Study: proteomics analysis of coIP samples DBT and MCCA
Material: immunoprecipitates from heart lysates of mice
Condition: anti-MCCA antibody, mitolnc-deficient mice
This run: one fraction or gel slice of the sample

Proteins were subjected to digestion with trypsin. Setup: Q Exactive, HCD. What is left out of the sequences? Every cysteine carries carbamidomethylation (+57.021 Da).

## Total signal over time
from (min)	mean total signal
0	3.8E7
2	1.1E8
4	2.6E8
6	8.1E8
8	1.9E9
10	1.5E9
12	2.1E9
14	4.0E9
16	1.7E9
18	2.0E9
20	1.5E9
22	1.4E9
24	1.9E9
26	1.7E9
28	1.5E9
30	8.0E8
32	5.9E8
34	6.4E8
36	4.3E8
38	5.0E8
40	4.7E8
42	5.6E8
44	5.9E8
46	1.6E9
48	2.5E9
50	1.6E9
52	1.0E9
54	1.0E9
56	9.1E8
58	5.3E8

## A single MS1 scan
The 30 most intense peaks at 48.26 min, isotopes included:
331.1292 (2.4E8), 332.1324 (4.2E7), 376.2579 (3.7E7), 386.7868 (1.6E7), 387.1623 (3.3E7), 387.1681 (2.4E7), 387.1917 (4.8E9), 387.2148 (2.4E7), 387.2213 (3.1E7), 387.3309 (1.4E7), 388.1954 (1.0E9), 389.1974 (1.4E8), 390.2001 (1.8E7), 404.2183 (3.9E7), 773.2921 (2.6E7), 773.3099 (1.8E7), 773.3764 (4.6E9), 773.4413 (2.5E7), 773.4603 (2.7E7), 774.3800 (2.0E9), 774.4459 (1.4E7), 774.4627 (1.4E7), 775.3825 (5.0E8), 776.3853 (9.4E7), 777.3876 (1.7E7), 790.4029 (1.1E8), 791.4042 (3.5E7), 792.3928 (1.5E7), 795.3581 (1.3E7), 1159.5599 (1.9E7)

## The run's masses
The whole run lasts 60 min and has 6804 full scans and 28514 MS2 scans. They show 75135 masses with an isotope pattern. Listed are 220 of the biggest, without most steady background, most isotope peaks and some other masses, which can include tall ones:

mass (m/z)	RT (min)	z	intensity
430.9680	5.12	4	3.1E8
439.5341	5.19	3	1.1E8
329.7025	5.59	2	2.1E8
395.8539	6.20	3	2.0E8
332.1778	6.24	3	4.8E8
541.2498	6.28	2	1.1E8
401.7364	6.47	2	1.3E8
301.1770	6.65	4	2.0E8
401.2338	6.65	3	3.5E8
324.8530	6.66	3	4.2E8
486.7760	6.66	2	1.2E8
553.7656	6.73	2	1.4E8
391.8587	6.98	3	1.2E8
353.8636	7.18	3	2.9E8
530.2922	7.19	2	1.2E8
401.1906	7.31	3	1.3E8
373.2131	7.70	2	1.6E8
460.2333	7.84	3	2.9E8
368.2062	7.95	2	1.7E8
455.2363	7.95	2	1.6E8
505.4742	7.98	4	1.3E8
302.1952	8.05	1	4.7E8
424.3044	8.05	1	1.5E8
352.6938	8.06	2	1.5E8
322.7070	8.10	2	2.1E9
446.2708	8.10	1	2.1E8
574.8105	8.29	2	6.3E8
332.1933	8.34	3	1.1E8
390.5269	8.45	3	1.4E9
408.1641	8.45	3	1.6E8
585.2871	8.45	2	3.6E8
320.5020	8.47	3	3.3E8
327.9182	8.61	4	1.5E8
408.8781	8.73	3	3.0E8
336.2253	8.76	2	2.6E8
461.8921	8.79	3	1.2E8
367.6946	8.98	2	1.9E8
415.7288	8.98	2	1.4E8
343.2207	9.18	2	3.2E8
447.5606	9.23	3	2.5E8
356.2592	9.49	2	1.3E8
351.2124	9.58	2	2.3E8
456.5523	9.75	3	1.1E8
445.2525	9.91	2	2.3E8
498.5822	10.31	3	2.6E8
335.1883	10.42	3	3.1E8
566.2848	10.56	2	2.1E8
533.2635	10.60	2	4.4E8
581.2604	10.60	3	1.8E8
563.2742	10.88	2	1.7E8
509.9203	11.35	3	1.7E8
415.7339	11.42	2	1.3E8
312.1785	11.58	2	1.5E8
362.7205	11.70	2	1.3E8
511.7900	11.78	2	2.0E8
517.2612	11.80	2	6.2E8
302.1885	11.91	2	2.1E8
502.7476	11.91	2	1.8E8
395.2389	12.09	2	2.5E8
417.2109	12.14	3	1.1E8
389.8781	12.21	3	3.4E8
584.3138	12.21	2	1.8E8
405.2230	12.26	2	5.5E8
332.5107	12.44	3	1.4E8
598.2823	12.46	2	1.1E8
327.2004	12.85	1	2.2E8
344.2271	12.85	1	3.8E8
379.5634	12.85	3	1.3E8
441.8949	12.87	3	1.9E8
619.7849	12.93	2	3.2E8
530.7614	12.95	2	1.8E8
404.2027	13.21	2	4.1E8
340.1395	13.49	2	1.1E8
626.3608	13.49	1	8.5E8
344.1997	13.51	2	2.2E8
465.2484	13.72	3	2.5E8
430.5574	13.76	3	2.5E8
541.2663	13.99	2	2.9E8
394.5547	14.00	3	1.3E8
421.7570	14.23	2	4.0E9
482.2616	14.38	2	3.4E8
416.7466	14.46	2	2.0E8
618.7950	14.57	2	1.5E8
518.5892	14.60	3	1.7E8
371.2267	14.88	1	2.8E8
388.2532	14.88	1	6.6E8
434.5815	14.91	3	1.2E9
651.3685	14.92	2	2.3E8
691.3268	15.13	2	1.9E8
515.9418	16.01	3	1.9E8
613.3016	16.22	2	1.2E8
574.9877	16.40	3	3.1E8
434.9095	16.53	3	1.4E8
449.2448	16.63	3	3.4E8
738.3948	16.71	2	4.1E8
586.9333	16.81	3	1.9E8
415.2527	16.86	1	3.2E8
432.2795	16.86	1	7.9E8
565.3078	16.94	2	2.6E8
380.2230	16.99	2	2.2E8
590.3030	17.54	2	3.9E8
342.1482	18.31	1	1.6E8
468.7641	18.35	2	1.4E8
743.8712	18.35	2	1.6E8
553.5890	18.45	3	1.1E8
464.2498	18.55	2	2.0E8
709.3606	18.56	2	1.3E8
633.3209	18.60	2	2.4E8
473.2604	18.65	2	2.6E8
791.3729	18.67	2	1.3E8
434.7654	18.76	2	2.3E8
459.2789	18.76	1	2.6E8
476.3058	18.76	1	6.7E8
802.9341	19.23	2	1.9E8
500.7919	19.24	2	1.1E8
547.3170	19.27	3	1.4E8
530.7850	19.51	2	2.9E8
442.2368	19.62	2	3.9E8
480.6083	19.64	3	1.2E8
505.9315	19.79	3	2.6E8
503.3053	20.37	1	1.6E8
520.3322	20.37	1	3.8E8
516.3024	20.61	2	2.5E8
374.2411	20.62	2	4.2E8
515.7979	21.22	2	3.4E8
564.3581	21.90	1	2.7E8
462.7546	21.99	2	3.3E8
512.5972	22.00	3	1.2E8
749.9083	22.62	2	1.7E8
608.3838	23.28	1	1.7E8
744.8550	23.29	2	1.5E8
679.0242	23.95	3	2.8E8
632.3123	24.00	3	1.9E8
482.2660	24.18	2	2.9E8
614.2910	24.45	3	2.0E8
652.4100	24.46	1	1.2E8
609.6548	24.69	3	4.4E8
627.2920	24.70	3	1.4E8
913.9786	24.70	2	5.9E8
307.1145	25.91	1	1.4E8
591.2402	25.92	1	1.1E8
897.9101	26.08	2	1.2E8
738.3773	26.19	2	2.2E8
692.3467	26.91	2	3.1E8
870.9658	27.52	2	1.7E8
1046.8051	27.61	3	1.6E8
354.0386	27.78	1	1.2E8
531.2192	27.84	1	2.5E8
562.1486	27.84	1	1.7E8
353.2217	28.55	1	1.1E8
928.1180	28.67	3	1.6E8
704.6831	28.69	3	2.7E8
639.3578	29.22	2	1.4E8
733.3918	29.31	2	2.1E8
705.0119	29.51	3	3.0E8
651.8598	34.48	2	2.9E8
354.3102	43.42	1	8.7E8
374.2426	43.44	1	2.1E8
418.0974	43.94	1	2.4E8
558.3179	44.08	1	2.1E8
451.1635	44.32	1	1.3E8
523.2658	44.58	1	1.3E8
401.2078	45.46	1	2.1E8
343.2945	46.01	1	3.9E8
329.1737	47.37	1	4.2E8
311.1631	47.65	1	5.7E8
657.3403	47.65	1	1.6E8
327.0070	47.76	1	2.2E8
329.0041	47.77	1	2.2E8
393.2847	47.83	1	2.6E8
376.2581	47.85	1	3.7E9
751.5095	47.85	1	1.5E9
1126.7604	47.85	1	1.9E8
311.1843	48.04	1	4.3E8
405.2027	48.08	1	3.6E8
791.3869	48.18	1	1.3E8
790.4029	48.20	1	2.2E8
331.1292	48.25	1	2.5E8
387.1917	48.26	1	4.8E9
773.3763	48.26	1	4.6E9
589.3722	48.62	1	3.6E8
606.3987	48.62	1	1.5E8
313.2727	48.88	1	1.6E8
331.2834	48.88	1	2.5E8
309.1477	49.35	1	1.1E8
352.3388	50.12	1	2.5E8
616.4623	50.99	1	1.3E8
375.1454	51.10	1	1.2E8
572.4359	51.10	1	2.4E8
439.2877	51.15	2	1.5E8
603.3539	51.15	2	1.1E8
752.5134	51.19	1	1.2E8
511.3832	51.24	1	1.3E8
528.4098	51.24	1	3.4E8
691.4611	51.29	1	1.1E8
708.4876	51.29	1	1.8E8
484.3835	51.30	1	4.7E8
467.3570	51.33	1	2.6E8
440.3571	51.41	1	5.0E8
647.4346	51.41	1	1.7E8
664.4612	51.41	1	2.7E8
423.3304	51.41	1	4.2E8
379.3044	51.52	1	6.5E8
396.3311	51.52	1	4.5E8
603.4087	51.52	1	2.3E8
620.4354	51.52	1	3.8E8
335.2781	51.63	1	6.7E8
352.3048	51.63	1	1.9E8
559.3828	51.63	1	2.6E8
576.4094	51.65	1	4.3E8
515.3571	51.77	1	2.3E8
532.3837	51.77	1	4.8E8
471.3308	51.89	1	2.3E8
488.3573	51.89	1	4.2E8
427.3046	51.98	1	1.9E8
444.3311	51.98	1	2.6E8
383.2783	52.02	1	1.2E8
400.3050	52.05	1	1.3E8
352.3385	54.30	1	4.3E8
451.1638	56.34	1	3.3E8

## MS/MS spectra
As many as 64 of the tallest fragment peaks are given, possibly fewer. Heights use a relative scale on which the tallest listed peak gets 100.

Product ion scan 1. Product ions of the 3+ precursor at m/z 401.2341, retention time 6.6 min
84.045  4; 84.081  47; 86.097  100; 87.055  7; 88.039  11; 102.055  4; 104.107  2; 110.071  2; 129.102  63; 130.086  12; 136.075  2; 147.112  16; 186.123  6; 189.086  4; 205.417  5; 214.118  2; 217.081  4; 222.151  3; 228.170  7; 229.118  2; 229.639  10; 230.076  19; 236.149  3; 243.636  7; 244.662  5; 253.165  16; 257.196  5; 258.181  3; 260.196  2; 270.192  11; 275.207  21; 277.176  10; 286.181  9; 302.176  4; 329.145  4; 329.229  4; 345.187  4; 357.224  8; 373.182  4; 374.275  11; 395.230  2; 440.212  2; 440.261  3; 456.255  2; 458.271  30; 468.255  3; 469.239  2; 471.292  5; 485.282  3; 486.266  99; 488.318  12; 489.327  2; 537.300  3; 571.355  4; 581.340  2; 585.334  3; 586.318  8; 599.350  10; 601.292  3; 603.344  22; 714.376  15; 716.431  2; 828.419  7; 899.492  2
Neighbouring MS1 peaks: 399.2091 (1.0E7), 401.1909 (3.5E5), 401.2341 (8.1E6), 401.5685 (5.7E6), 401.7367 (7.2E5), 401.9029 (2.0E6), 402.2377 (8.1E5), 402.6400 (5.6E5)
Possible peptides:
- LRSEIDNVKK (0.99)
Source protein: Keratin, type II cytoskeletal 1 (KRT1, P04264, Homo sapiens) (or a close relative), a common contaminant
Identified fragments:
- y1, 147.112
- y2, 275.207
- y3, 374.275
- y4, 488.318
- y4²⁺, 244.662
- y5, 603.344
- y5²⁺, 302.176
- y6, 716.431
- b2, 270.192
- b3, 357.224
- b4, 486.266
- b4²⁺, 243.636
- b5, 599.350
- b6, 714.376
- b7, 828.419
- y1-H2O, 129.102
- y1-NH3, 130.086
- y2-H2O, 257.196
- y2-NH3, 258.181
- y4-NH3, 471.292
- y4-NH3²⁺, 236.149
- y5-H2O, 585.334
- y5-NH3, 586.318
- b2-NH3, 253.165
- b4-H2O, 468.255
- b4-NH3, 469.239
- b5-H2O, 581.340
- a3, 329.229
- a4, 458.271
- a5, 571.355
- precursor-H2O³⁺, 395.230
- int(NV-CO), 186.123
- int(SE-CO), 189.086
- int(NV), 214.118
- int(SE), 217.081
- int(VK), 228.170
- int(ID), 229.118
- int(DN), 230.076
- int(DNV), 329.145
- int(RSE), 373.182
- imm. E-H2O, 84.045
- imm. K-NH3, 84.081
- imm. L/I, 86.097
- imm. N, 87.055
- imm. D, 88.039
- imm. E, 102.055

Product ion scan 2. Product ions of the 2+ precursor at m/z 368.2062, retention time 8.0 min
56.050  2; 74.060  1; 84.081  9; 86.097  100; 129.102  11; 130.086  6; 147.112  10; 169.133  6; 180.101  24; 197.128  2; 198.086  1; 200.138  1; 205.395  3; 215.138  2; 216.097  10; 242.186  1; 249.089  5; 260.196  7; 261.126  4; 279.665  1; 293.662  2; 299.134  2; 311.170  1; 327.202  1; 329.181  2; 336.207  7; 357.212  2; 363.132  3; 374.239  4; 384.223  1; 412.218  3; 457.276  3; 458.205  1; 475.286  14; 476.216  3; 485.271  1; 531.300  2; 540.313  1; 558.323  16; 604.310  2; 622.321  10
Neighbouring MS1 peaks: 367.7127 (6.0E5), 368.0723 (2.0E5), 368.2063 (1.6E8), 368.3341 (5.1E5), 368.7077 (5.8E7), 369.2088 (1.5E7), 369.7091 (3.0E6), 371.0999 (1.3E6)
Possible peptides:
- IM[+15.9949]ASGIK (0.95)
Source protein: PR domain zinc finger protein 2 (Prdm2, A2A7B5)
Identified fragments:
- y1, 147.112
- y2, 260.196
- y5, 475.286
- y6, 622.321
- b2, 261.126
- b5, 476.216
- y1-H2O, 129.102
- y1-NH3, 130.086
- y2-H2O, 242.186
- y5-H2O, 457.276
- y6-CH4SO, 558.323
- y6-H2O, 604.310
- b2-CH4SO, 197.128
- b5-CH4SO, 412.218
- b5-H2O, 458.205
- precursor-CH4SO²⁺, 336.207
- int(ASG-H2O), 198.086
- int(ASG), 216.097
- int(ASGI), 329.181
- int(M[+15.9949]ASG), 363.132
- imm. K-NH3, 84.081
- imm. L/I, 86.097

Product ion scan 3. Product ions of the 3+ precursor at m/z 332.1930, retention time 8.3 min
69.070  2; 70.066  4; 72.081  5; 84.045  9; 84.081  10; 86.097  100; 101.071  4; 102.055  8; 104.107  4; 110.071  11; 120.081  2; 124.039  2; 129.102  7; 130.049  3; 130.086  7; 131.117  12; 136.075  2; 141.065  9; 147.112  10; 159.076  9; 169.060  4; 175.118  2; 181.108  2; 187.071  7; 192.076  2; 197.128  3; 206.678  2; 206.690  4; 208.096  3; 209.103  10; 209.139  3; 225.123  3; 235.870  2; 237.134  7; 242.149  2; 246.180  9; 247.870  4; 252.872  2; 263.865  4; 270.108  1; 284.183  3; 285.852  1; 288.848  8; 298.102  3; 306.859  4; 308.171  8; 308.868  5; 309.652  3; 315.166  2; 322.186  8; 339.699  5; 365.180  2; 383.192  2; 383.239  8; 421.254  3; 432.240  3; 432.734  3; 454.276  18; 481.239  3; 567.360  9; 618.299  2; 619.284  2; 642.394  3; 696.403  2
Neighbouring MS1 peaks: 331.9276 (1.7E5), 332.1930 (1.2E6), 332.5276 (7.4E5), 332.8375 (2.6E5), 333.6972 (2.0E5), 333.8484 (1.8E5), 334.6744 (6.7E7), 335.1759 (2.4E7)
Possible peptides:
- LQGEIAHVK (0.99)
Source protein: Keratin, type II cytoskeletal 2 epidermal (KRT2, P35908, Homo sapiens) (or a close relative), a common contaminant
Identified fragments:
- y1, 147.112
- y2, 246.180
- y3, 383.239
- y4, 454.276
- y5, 567.360
- y5²⁺, 284.183
- y6, 696.403
- b2, 242.149
- y1-H2O, 129.102
- y1-NH3, 130.086
- y6-H2O²⁺, 339.699
- y8-H2O²⁺, 432.240
- y8-NH3²⁺, 432.734
- b2-NH3, 225.123
- int(GE-CO), 159.076
- int(GE-H2O), 169.060
- int(AH-CO), 181.108
- int(GE), 187.071
- int(AH), 209.103
- int(HV-CO), 209.139
- int(HV), 237.134
- int(AHV), 308.171
- int(IAH), 322.186
- int(IAHV), 421.254
- imm. V, 72.081
- imm. E-H2O, 84.045
- imm. K-NH3, 84.081
- imm. L/I, 86.097
- imm. Q, 101.071
- imm. E, 102.055
- imm. H, 110.071

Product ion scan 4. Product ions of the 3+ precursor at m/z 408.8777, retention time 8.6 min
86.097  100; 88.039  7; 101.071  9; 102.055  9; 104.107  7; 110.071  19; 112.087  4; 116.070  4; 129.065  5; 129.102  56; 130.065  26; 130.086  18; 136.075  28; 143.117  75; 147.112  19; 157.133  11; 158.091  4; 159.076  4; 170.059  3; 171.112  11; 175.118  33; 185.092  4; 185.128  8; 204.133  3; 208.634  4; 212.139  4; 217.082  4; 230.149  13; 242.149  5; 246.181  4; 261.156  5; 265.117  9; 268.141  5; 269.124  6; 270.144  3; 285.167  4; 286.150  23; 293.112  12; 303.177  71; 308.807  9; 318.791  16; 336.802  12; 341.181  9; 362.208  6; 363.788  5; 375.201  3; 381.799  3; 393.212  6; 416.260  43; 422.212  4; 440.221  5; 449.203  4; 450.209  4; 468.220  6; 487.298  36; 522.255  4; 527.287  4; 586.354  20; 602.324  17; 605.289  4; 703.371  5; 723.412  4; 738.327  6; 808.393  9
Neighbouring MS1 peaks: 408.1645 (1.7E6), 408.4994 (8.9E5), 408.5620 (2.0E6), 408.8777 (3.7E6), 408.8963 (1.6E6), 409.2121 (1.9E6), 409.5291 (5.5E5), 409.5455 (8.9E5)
Possible peptides:
- TKYETDAIQR (0.99)
Source protein: Myosin-6 (Myh6, Q02566) (or a close relative)
Identified fragments:
- y1, 175.118
- y2, 303.177
- y3, 416.260
- y3²⁺, 208.634
- y4, 487.298
- y5, 602.324
- y6, 703.371
- b2, 230.149
- b3, 393.212
- b4, 522.255
- b6, 738.327
- y1-NH3, 158.091
- y2-H2O, 285.167
- y2-NH3, 286.150
- b2-H2O, 212.139
- b3-H2O, 375.201
- b5-H2O, 605.289
- int(AI-CO), 157.133
- int(AI), 185.128
- int(TD), 217.082
- int(IQ), 242.149
- int(YE-CO), 265.117
- int(YE), 293.112
- imm. L/I, 86.097
- imm. D, 88.039
- imm. Q, 101.071
- imm. E, 102.055
- imm. R-NH3, 112.087
- imm. Y, 136.075

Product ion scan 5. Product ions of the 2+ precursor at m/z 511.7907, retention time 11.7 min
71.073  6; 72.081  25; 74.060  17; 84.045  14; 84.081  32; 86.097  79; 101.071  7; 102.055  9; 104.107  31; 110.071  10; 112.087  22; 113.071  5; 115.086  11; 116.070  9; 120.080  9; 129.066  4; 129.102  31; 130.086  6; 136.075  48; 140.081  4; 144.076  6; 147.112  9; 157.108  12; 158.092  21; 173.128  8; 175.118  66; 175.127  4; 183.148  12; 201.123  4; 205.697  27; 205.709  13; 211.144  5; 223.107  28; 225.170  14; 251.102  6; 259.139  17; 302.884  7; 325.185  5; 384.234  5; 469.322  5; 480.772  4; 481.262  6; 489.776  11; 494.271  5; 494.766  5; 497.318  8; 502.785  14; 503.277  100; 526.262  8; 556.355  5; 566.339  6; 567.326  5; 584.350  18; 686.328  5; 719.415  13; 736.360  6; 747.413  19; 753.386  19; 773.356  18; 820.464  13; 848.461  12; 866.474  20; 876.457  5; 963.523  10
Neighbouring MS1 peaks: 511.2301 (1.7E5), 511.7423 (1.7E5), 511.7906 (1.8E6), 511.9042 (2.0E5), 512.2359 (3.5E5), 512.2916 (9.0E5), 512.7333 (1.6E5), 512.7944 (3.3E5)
Possible peptides:
- RLNISYTR (0.99)
Source protein: Methylcrotonoyl-CoA carboxylase subunit alpha, mitochondrial (Mccc1, Q99MR8)
Identified fragments:
- y1, 175.118
- y4, 526.262
- y6, 753.386
- y7, 866.474
- b3, 384.234
- b4, 497.318
- b5, 584.350
- b6, 747.413
- b7, 848.461
- y1-H2O, 157.108
- y1-NH3, 158.092
- y2-NH3, 259.139
- y6-NH3, 736.360
- b5-H2O, 566.339
- b5-NH3, 567.326
- a4, 469.322
- a5, 556.355
- a6, 719.415
- a7, 820.464
- precursor-H2O²⁺, 502.785
- precursor-NH3²⁺, 503.277
- int(IS-CO), 173.128
- int(IS), 201.123
- int(SY-CO), 223.107
- int(SY), 251.102
- imm. T, 74.060
- imm. L/I, 86.097
- imm. R-NH3, 112.087
- imm. Y, 136.075

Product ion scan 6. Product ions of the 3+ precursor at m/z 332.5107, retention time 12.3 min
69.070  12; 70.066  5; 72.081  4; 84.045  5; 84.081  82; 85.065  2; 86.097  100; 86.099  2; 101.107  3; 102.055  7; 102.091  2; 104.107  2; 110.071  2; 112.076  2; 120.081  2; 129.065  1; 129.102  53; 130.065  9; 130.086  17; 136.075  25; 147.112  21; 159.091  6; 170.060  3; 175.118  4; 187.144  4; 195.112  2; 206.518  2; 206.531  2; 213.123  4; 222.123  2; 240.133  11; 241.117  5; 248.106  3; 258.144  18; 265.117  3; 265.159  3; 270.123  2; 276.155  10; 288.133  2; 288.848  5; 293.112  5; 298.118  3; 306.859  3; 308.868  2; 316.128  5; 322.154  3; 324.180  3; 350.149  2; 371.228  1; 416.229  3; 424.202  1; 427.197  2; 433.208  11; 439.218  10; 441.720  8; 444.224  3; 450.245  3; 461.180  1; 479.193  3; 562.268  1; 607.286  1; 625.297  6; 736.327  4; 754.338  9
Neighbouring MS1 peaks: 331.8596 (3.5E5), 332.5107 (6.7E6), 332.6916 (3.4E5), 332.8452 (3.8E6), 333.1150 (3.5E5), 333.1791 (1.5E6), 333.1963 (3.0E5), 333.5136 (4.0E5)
Possible peptides:
- IKEWYEK (0.99)
Source protein: Keratin, type I cytoskeletal 10 (KRT10, P13645, Homo sapiens) (or a close relative), a common contaminant
Identified fragments:
- y1, 147.112
- y2, 276.155
- y3, 439.218
- y4, 625.297
- y5, 754.338
- y6²⁺, 441.720
- b3, 371.228
- y1-H2O, 129.102
- y1-NH3, 130.086
- y2-H2O, 258.144
- y4-H2O, 607.286
- y5-H2O, 736.327
- y6-NH3²⁺, 433.208
- int(YE-CO), 265.117
- int(EW-CO), 288.133
- int(YE), 293.112
- int(EW-H2O), 298.118
- int(EW), 316.128
- int(WY-CO), 322.154
- int(WY), 350.149
- int(KEW), 444.224
- int(EWY-H2O), 461.180
- int(EWY), 479.193
- imm. E-H2O, 84.045
- imm. K-NH3, 84.081
- imm. L/I, 86.097
- imm. K, 101.107
- imm. E, 102.055
- imm. Y, 136.075
- imm. W, 159.091

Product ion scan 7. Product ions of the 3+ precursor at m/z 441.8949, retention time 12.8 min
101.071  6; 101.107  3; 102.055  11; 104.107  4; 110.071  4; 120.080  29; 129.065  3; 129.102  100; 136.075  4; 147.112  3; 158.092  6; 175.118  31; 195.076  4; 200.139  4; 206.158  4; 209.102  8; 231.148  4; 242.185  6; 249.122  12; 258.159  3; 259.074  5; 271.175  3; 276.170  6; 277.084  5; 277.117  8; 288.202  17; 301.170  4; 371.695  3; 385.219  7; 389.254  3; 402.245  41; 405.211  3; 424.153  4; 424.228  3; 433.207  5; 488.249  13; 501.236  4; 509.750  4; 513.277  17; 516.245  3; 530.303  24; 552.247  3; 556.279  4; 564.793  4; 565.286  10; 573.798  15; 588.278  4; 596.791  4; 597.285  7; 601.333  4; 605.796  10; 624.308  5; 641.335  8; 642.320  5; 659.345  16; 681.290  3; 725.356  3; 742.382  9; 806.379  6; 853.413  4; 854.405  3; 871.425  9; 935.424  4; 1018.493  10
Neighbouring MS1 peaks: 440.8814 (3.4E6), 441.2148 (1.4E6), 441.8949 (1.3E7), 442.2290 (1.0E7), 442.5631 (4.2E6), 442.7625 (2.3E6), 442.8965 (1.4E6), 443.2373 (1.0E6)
Possible peptides:
- IKFEM[+15.9949]EQNLR (0.99)
Source protein: Keratin, type I cytoskeletal 9 (KRT9, P35527, Homo sapiens) (or a close relative), a common contaminant
Identified fragments:
- y1, 175.118
- y2, 288.202
- y3, 402.245
- y4, 530.303
- y5, 659.345
- y6, 806.379
- y7, 935.424
- y9²⁺, 605.796
- b2, 242.185
- b3, 389.254
- y1-NH3, 158.092
- y2-NH3, 271.175
- y3-NH3, 385.219
- y4-NH3, 513.277
- y5-H2O, 641.335
- y5-NH3, 642.320
- y6-CH4SO, 742.382
- y7-CH4SO, 871.425
- y8-CH4SO, 1018.493
- y9-CH4SO²⁺, 573.798
- y9-H2O²⁺, 596.791
- y9-NH3²⁺, 597.285
- b5-CH4SO, 601.333
- int(FE-CO), 249.122
- int(EM[+15.9949]-H2O), 259.074
- int(KF), 276.170
- int(EM[+15.9949]), 277.084
- int(FE), 277.117
- int(KFE), 405.211
- int(FEM[+15.9949]), 424.153
- int(KFEM[+15.9949]), 552.247
- imm. Q, 101.071
- imm. K, 101.107
- imm. E, 102.055
- imm. F, 120.080

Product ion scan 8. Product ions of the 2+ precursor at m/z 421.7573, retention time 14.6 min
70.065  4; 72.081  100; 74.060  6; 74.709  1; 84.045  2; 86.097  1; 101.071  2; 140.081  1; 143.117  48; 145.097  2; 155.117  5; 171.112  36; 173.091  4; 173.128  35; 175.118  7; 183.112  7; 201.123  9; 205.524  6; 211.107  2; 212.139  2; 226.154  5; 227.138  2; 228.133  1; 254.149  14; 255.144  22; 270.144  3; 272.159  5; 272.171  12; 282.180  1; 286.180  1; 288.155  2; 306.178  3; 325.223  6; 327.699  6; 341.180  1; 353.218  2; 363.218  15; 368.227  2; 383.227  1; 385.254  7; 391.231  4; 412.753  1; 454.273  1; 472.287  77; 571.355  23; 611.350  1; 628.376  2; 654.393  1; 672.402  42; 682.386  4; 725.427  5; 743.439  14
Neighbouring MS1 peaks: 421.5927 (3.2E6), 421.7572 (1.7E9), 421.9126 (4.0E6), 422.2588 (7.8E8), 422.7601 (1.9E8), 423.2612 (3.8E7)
Possible peptides:
- VATVSLPR (0.99)
Source protein: Trypsin (P00761, Sus scrofa), a common contaminant
Identified fragments:
- y1, 175.118
- y2, 272.171
- y3, 385.254
- y4, 472.287
- y5²⁺, 286.180
- y6, 672.402
- y7, 743.439
- b2, 171.112
- b3, 272.159
- y2-NH3, 255.144
- y3-NH3, 368.227
- y4-H2O, 454.273
- y4-NH3²⁺, 228.133
- y6-H2O, 654.393
- y6-H2O²⁺, 327.699
- y7-H2O, 725.427
- y7-H2O²⁺, 363.218
- b3-H2O, 254.149
- b4-H2O, 353.218
- a2, 143.117
- precursor-H2O²⁺, 412.753
- int(AT-CO), 145.097
- int(AT), 173.091
- int(TV-CO), 173.128
- int(TV-H2O), 183.112
- int(TV), 201.123
- int(TVS-H2O), 270.144
- int(TVS), 288.155
- imm. P, 70.065
- imm. V, 72.081
- imm. T, 74.060
- imm. L/I, 86.097

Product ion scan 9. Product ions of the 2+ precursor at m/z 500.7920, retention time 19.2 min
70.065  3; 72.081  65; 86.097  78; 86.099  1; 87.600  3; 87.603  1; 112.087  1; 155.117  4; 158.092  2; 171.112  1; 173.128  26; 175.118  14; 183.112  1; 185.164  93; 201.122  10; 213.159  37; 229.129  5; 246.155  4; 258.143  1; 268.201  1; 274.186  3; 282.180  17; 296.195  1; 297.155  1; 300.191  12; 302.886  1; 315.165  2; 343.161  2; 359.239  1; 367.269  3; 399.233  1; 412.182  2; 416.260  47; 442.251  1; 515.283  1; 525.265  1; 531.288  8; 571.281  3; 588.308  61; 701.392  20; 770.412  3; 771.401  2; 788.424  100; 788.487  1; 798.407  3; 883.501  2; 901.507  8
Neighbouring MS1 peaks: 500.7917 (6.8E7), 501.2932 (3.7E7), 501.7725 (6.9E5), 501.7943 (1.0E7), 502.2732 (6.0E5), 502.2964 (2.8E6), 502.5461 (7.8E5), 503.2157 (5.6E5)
Possible peptides:
- VLSIGDGIAR (0.99)
Source protein: ATP synthase F(1) complex subunit alpha, mitochondrial (Atp5f1a, Q03265)
Identified fragments:
- y1, 175.118
- y2, 246.155
- y3, 359.239
- y4, 416.260
- y5, 531.288
- y6, 588.308
- y7, 701.392
- y8, 788.424
- y9, 901.507
- b2, 213.159
- b3, 300.191
- y1-NH3, 158.092
- y2-NH3, 229.129
- y4-NH3, 399.233
- y6-NH3, 571.281
- y8-H2O, 770.412
- y8-NH3, 771.401
- y9-H2O, 883.501
- y9-H2O²⁺, 442.251
- b3-H2O, 282.180
- a2, 185.164
- int(IG), 171.112
- int(LS-CO), 173.128
- int(LS-H2O), 183.112
- int(LS), 201.122
- int(SIG), 258.143
- int(IGDG), 343.161
- imm. V, 72.081
- imm. L/I, 86.097
- imm. R-NH3, 112.087

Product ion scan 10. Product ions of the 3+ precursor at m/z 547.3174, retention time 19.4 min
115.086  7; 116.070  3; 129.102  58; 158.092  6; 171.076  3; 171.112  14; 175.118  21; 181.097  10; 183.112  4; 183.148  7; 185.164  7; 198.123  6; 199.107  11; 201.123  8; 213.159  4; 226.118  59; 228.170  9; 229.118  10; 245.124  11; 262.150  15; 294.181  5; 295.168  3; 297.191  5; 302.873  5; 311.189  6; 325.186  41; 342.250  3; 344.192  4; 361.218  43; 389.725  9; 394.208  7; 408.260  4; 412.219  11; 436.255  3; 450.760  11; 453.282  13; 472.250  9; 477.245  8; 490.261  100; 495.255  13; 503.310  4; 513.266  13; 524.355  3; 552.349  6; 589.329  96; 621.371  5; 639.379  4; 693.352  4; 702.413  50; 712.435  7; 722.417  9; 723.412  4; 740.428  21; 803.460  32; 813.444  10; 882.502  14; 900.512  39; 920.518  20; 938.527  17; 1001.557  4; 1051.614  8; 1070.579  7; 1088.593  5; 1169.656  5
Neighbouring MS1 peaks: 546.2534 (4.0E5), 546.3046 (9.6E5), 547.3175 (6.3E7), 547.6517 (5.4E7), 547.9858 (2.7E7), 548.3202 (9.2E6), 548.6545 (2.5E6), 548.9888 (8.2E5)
Possible peptides:
- KVPQVSTPTLVEVSR (0.99)
Source protein: Albumin (ALB, P02769, Bos taurus), a common contaminant
Identified fragments:
- y1, 175.118
- y2, 262.150
- y3, 361.218
- y4, 490.261
- y5, 589.329
- y5²⁺, 295.168
- y6, 702.413
- y7, 803.460
- y8, 900.512
- y8²⁺, 450.760
- y9, 1001.557
- y10, 1088.593
- b2, 228.170
- b4, 453.282
- b5, 552.349
- b6, 639.379
- b7, 740.428
- b9, 938.527
- b10, 1051.614
- y1-NH3, 158.092
- y2-NH3, 245.124
- y3-NH3, 344.192
- y4-H2O, 472.250
- y8-H2O, 882.502
- y10-H2O, 1070.579
- y11-H2O, 1169.656
- b4-NH3, 436.255
- b6-H2O, 621.371
- b6-H2O²⁺, 311.189
- b7-H2O, 722.417
- b9-H2O, 920.518
- a5, 524.355
- a7, 712.435
- int(TP-CO), 171.112
- int(TP-H2O), 181.097
- int(LV-CO), 185.164
- int(PQ-CO), 198.123
- int(TP), 199.107
- int(VE-CO), 201.123
- int(LV), 213.159
- int(PQ), 226.118
- int(VE), 229.118
- int(VPQ), 325.186
- int(PQVS), 412.219
- int(PQVST), 513.266

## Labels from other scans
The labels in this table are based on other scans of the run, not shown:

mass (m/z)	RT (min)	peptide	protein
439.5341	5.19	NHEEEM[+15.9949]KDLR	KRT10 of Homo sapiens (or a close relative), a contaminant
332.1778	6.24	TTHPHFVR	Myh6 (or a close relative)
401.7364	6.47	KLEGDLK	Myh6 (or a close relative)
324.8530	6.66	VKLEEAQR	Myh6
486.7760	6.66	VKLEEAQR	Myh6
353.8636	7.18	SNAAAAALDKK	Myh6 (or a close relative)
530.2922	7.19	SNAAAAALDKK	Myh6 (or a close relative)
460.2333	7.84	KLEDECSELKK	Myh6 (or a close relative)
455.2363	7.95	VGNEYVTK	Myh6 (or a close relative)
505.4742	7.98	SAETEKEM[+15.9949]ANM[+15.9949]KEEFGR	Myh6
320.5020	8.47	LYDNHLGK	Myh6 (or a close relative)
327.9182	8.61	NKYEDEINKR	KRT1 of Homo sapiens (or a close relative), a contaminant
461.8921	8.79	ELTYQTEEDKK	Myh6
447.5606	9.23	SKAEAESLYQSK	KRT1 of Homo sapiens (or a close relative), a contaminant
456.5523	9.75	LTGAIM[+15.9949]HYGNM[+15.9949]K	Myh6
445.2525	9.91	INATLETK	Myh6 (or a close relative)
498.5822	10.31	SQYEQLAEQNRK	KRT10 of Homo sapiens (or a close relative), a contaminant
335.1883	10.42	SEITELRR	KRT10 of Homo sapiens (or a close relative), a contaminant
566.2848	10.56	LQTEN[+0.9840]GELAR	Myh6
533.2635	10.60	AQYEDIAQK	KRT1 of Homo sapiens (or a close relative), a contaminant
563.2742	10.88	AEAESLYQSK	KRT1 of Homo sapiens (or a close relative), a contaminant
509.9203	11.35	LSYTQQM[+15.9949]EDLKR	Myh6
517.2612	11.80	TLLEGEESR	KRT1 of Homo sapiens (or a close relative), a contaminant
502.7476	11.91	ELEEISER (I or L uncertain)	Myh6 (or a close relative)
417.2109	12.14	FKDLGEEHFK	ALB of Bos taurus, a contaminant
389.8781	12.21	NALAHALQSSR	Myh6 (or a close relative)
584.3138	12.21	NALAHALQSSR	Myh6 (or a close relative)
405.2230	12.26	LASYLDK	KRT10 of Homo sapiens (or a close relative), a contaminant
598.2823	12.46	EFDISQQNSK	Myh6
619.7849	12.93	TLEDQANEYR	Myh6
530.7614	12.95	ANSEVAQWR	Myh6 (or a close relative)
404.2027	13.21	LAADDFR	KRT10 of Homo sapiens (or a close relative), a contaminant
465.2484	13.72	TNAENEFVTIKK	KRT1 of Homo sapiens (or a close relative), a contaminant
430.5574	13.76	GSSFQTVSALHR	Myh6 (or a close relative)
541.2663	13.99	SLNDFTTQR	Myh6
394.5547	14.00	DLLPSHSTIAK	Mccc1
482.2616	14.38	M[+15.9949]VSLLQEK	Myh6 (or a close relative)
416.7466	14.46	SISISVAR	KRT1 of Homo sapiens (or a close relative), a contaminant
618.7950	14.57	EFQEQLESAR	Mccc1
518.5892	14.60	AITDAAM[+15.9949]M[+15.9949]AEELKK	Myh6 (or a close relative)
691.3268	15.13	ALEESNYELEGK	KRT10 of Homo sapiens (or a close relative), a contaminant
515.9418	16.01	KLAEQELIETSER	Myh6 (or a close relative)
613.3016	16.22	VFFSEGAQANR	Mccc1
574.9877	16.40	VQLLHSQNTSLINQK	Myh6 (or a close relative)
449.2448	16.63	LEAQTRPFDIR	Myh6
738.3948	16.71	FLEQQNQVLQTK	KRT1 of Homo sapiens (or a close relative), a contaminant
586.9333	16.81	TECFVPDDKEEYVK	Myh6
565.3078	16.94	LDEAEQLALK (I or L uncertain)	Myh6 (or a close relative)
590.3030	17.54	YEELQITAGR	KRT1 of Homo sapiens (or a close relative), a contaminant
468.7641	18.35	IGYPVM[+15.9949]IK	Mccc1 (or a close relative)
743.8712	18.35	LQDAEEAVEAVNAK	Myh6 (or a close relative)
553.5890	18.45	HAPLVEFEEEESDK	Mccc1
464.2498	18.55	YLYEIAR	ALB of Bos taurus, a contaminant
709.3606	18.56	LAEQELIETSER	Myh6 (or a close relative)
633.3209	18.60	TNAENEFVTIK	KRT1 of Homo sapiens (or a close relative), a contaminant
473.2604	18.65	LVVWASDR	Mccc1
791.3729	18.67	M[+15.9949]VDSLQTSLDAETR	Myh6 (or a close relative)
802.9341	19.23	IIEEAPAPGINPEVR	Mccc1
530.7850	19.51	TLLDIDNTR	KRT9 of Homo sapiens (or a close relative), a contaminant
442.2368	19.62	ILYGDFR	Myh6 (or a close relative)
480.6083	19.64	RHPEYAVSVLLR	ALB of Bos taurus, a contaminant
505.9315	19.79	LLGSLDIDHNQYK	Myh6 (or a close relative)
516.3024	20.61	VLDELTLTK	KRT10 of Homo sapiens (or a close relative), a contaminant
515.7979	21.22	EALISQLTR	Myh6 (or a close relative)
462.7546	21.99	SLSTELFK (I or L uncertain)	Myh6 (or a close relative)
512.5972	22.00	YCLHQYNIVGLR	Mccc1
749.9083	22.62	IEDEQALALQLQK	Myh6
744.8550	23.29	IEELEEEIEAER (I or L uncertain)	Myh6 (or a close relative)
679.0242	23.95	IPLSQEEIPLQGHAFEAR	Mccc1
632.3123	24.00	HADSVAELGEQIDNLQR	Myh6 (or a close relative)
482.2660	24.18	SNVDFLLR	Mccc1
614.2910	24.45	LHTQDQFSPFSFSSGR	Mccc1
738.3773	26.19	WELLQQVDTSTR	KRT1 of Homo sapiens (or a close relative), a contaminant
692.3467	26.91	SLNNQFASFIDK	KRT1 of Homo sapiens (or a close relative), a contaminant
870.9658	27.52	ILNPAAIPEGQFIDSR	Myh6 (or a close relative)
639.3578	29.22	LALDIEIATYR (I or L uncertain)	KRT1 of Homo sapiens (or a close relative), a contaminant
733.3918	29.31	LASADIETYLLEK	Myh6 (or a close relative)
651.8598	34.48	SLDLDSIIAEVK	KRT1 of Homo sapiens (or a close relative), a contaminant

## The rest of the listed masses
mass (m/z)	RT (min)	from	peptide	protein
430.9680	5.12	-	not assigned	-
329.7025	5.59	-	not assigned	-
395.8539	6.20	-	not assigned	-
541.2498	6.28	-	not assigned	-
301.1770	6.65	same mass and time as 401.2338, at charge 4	LRSEIDNVKK	KRT1 of Homo sapiens (or a close relative), a contaminant
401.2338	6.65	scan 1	LRSEIDNVKK	KRT1 of Homo sapiens (or a close relative), a contaminant
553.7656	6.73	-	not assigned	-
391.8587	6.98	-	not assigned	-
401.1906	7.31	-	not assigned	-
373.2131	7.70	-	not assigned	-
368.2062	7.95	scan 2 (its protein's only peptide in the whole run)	IM[+15.9949]ASGIK	Prdm2 (rests on one peptide)
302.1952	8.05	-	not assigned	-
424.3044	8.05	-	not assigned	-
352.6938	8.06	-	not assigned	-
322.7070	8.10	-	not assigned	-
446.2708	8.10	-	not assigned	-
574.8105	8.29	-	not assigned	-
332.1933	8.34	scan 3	LQGEIAHVK	KRT2 of Homo sapiens (or a close relative), a contaminant
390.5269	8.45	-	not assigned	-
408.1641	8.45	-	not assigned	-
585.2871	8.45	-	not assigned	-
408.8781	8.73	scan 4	TKYETDAIQR	Myh6 (or a close relative)
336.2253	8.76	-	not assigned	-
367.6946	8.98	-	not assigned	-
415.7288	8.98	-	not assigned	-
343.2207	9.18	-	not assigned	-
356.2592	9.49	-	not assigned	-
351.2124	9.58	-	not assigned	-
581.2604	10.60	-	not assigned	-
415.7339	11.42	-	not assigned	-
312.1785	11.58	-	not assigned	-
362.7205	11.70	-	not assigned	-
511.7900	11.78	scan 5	RLNISYTR	Mccc1
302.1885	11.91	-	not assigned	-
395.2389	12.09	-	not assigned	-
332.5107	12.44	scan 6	IKEWYEK	KRT10 of Homo sapiens (or a close relative), a contaminant
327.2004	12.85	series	likely an ethoxylated polymer, one of a series with steps of C2H4O	-
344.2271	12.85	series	likely an ethoxylated polymer, one of a series with steps of C2H4O	-
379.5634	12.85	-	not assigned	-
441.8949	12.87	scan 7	IKFEM[+15.9949]EQNLR	KRT9 of Homo sapiens (or a close relative), a contaminant
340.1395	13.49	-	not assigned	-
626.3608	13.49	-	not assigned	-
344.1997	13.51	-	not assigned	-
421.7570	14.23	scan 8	VATVSLPR	Trypsin (P00761) of Sus scrofa, a contaminant
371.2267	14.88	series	likely an ethoxylated polymer, one of a series with steps of C2H4O	-
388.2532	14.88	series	likely an ethoxylated polymer, one of a series with steps of C2H4O	-
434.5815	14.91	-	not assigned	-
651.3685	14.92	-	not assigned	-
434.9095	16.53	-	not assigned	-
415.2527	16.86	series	likely an ethoxylated polymer, one of a series with steps of C2H4O	-
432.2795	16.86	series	likely an ethoxylated polymer, one of a series with steps of C2H4O	-
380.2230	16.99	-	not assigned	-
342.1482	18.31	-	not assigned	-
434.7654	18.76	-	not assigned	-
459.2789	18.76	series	likely an ethoxylated polymer, one of a series with steps of C2H4O	-
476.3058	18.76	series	likely an ethoxylated polymer, one of a series with steps of C2H4O	-
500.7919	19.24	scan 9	VLSIGDGIAR	Atp5f1a
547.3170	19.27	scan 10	KVPQVSTPTLVEVSR	ALB of Bos taurus, a contaminant
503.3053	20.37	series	likely an ethoxylated polymer, one of a series with steps of C2H4O	-
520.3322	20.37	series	likely an ethoxylated polymer, one of a series with steps of C2H4O	-
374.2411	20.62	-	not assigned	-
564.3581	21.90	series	likely an ethoxylated polymer, one of a series with steps of C2H4O	-
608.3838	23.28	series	likely an ethoxylated polymer, one of a series with steps of C2H4O	-
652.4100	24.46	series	likely an ethoxylated polymer, one of a series with steps of C2H4O	-
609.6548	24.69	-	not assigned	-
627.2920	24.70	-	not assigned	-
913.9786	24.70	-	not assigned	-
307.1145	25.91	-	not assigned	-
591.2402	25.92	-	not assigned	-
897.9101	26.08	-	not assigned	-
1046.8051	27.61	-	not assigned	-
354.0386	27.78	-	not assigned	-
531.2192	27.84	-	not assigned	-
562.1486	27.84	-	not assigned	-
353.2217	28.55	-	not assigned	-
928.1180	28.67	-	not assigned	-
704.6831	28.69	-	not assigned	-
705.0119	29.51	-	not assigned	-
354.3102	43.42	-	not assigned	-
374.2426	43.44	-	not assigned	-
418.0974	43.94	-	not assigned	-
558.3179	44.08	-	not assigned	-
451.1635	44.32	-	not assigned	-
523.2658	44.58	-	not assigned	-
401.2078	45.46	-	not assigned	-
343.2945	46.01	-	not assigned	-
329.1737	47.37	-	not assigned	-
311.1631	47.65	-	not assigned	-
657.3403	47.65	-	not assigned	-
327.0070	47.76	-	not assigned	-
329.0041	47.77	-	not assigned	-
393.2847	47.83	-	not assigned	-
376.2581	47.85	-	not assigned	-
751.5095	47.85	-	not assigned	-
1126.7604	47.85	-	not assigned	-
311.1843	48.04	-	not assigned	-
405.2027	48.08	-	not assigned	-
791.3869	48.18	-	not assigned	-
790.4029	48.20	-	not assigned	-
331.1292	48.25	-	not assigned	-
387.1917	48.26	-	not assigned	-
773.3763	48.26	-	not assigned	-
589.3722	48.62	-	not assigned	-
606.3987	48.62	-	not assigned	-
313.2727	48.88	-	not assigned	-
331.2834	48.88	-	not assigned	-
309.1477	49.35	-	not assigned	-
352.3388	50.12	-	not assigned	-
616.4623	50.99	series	likely an ethoxylated polymer, one of a series with steps of C2H4O	-
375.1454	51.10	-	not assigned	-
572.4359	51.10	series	likely an ethoxylated polymer, one of a series with steps of C2H4O	-
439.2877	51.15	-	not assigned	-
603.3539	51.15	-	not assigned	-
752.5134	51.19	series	likely an ethoxylated polymer, one of a series with steps of C2H4O	-
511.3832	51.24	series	likely an ethoxylated polymer, one of a series with steps of C2H4O	-
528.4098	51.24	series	likely an ethoxylated polymer, one of a series with steps of C2H4O	-
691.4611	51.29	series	likely an ethoxylated polymer, one of a series with steps of C2H4O	-
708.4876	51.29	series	likely an ethoxylated polymer, one of a series with steps of C2H4O	-
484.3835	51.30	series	likely an ethoxylated polymer, one of a series with steps of C2H4O	-
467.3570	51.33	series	likely an ethoxylated polymer, one of a series with steps of C2H4O	-
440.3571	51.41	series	likely an ethoxylated polymer, one of a series with steps of C2H4O	-
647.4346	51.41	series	likely an ethoxylated polymer, one of a series with steps of C2H4O	-
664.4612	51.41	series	likely an ethoxylated polymer, one of a series with steps of C2H4O	-
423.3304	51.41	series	likely an ethoxylated polymer, one of a series with steps of C2H4O	-
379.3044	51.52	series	likely an ethoxylated polymer, one of a series with steps of C2H4O	-
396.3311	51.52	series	likely an ethoxylated polymer, one of a series with steps of C2H4O	-
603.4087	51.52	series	likely an ethoxylated polymer, one of a series with steps of C2H4O	-
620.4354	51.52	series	likely an ethoxylated polymer, one of a series with steps of C2H4O	-
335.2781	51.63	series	likely an ethoxylated polymer, one of a series with steps of C2H4O	-
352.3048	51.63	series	likely an ethoxylated polymer, one of a series with steps of C2H4O	-
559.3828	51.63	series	likely an ethoxylated polymer, one of a series with steps of C2H4O	-
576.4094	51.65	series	likely an ethoxylated polymer, one of a series with steps of C2H4O	-
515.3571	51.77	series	likely an ethoxylated polymer, one of a series with steps of C2H4O	-
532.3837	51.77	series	likely an ethoxylated polymer, one of a series with steps of C2H4O	-
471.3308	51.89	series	likely an ethoxylated polymer, one of a series with steps of C2H4O	-
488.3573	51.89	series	likely an ethoxylated polymer, one of a series with steps of C2H4O	-
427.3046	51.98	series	likely an ethoxylated polymer, one of a series with steps of C2H4O	-
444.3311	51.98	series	likely an ethoxylated polymer, one of a series with steps of C2H4O	-
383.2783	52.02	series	likely an ethoxylated polymer, one of a series with steps of C2H4O	-
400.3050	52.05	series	likely an ethoxylated polymer, one of a series with steps of C2H4O	-
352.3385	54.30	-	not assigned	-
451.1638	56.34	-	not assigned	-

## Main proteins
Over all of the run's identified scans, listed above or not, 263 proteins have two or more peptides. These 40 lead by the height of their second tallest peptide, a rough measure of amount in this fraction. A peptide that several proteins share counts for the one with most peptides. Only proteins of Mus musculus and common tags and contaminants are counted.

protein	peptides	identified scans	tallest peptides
Keratin, type II cytoskeletal 1 (KRT1, P04264, Homo sapiens), a common contaminant	78	351	6.2E8 5.8E8 4.4E8
Myosin-6 (Myh6, Q02566)	233	965	4.8E8 4.2E8 3.9E8
Keratin, type I cytoskeletal 10 (KRT10, P13645, Homo sapiens), a common contaminant	38	129	5.5E8 4.1E8 3.1E8
Methylcrotonoyl-CoA carboxylase subunit alpha, mitochondrial (Mccc1, Q99MR8)	58	256	2.9E8 2.8E8 2.6E8
Albumin (ALB, P02769, Bos taurus), a common contaminant	57	151	2.4E8 2.0E8 1.5E8
Keratin, type I cytoskeletal 9 (KRT9, P35527, Homo sapiens), a common contaminant	51	171	2.9E8 1.9E8 1.4E8
Keratin, type II cytoskeletal 2 epidermal (KRT2, P35908, Homo sapiens), a common contaminant	41	95	1.5E8 1.1E8 1.0E8
ATP synthase F(1) complex subunit alpha, mitochondrial (Atp5f1a, Q03265)	36	71	1.1E8 9.5E7 8.2E7
ATP-dependent RNA helicase A (Dhx9, O70133)	69	183	1.0E8 9.3E7 7.9E7
Ig heavy chain V region 5-76 (P18529)	2	9	1.0E8 7.6E7
ADP/ATP translocase 1 (Slc25a4, P48962)	22	45	9.6E7 6.8E7 6.2E7
Immunoglobulin heavy constant gamma 2A (Ighg2a, P01865) (or a close relative)	14	34	7.1E7 6.6E7 2.4E7
Trypsin (P00761, Sus scrofa), a common contaminant	13	61	4.0E9 6.2E7 3.1E7
Myosin-9 (Myh9, Q8VDD5)	138	249	8.0E7 5.9E7 4.3E7
Glycogen debranching enzyme (Agl, F8VPN4)	89	161	5.4E7 4.7E7 4.3E7
Sarcoplasmic/endoplasmic reticulum calcium ATPase 2 (Atp2a2, O55143)	49	101	5.3E7 4.5E7 4.1E7
Myosin-11 (Myh11, O08638)	103	158	4.3E7 3.8E7 3.6E7
Methylcrotonoyl-CoA carboxylase beta chain, mitochondrial (Mccc2, Q3ULD5)	26	50	5.7E7 3.5E7 2.7E7
Keratin, type II cytoskeletal 5 (KRT5, P13647, Homo sapiens), a common contaminant	29	40	3.5E7 3.1E7 2.9E7
Alpha-2-macroglobulin (A2M, Q7SIH1, Bos taurus), a common contaminant	61	94	3.1E7 2.6E7 2.2E7
ATP synthase F(1) complex catalytic subunit beta, mitochondrial (Atp5f1b, P56480)	24	42	2.8E7 2.6E7 2.3E7
Glyceraldehyde-3-phosphate dehydrogenase (Gapdh, P16858)	12	19	3.4E7 2.5E7 1.4E7
Collagen, type VI, alpha 3 (Col6a3, J3QQ16)	88	139	2.3E7 2.3E7 2.0E7
Keratin, type I cytoskeletal 14 (KRT14, P02533, Homo sapiens), a common contaminant	30	47	3.5E7 2.3E7 2.0E7
Trifunctional enzyme subunit alpha, mitochondrial (Hadha, Q8BMS1)	26	44	2.7E7 2.3E7 1.8E7
Hornerin (HRNR, Q86YZ3, Homo sapiens), a common contaminant	16	24	6.7E7 2.2E7 6.9E6
Alpha-1-antiproteinase (SERPINA1, P34955, Bos taurus), a common contaminant	16	22	2.7E7 2.2E7 1.9E7
Heterogeneous nuclear ribonucleoprotein U (Hnrnpu, Q8VEK3)	21	27	2.2E7 2.1E7 1.6E7
Actin, alpha cardiac muscle 1 (Actc1, P68033) (or a close relative)	14	17	3.5E7 2.1E7 1.9E7
Collagen alpha-1(VI) chain (Col6a1, Q04857)	19	28	2.1E7 2.0E7 1.8E7
Collagen alpha-2(VI) chain (Col6a2, Q02788)	18	28	1.9E7 1.9E7 1.6E7
Myomesin 2 (Myom2, Q14BI5)	60	75	2.3E7 1.8E7 1.7E7
Myomesin-1 (Myom1, Q62234)	51	62	1.6E7 1.5E7 1.2E7
Glycogen phosphorylase, muscle form (Pygm, Q9WUB3)	33	37	1.9E7 1.5E7 1.1E7
Isocitrate dehydrogenase [NADP], mitochondrial (Idh2, P54071)	20	23	1.7E7 1.5E7 1.3E7
Myosin-binding protein C, cardiac-type (Mybpc3, O70468)	50	73	1.5E7 1.3E7 1.3E7
Laminin subunit beta-2 (Lamb2, Q61292)	46	62	1.4E7 1.3E7 1.1E7
3-ketoacyl-CoA thiolase, mitochondrial (Acaa2, Q8BWT1)	15	20	1.4E7 1.3E7 1.0E7
Desmin (Des, P31001)	14	20	1.4E7 1.3E7 8.2E6
Alpha-2-HS-glycoprotein (AHSG, P12763, Bos taurus), a common contaminant	7	12	1.5E7 1.3E7 8.9E6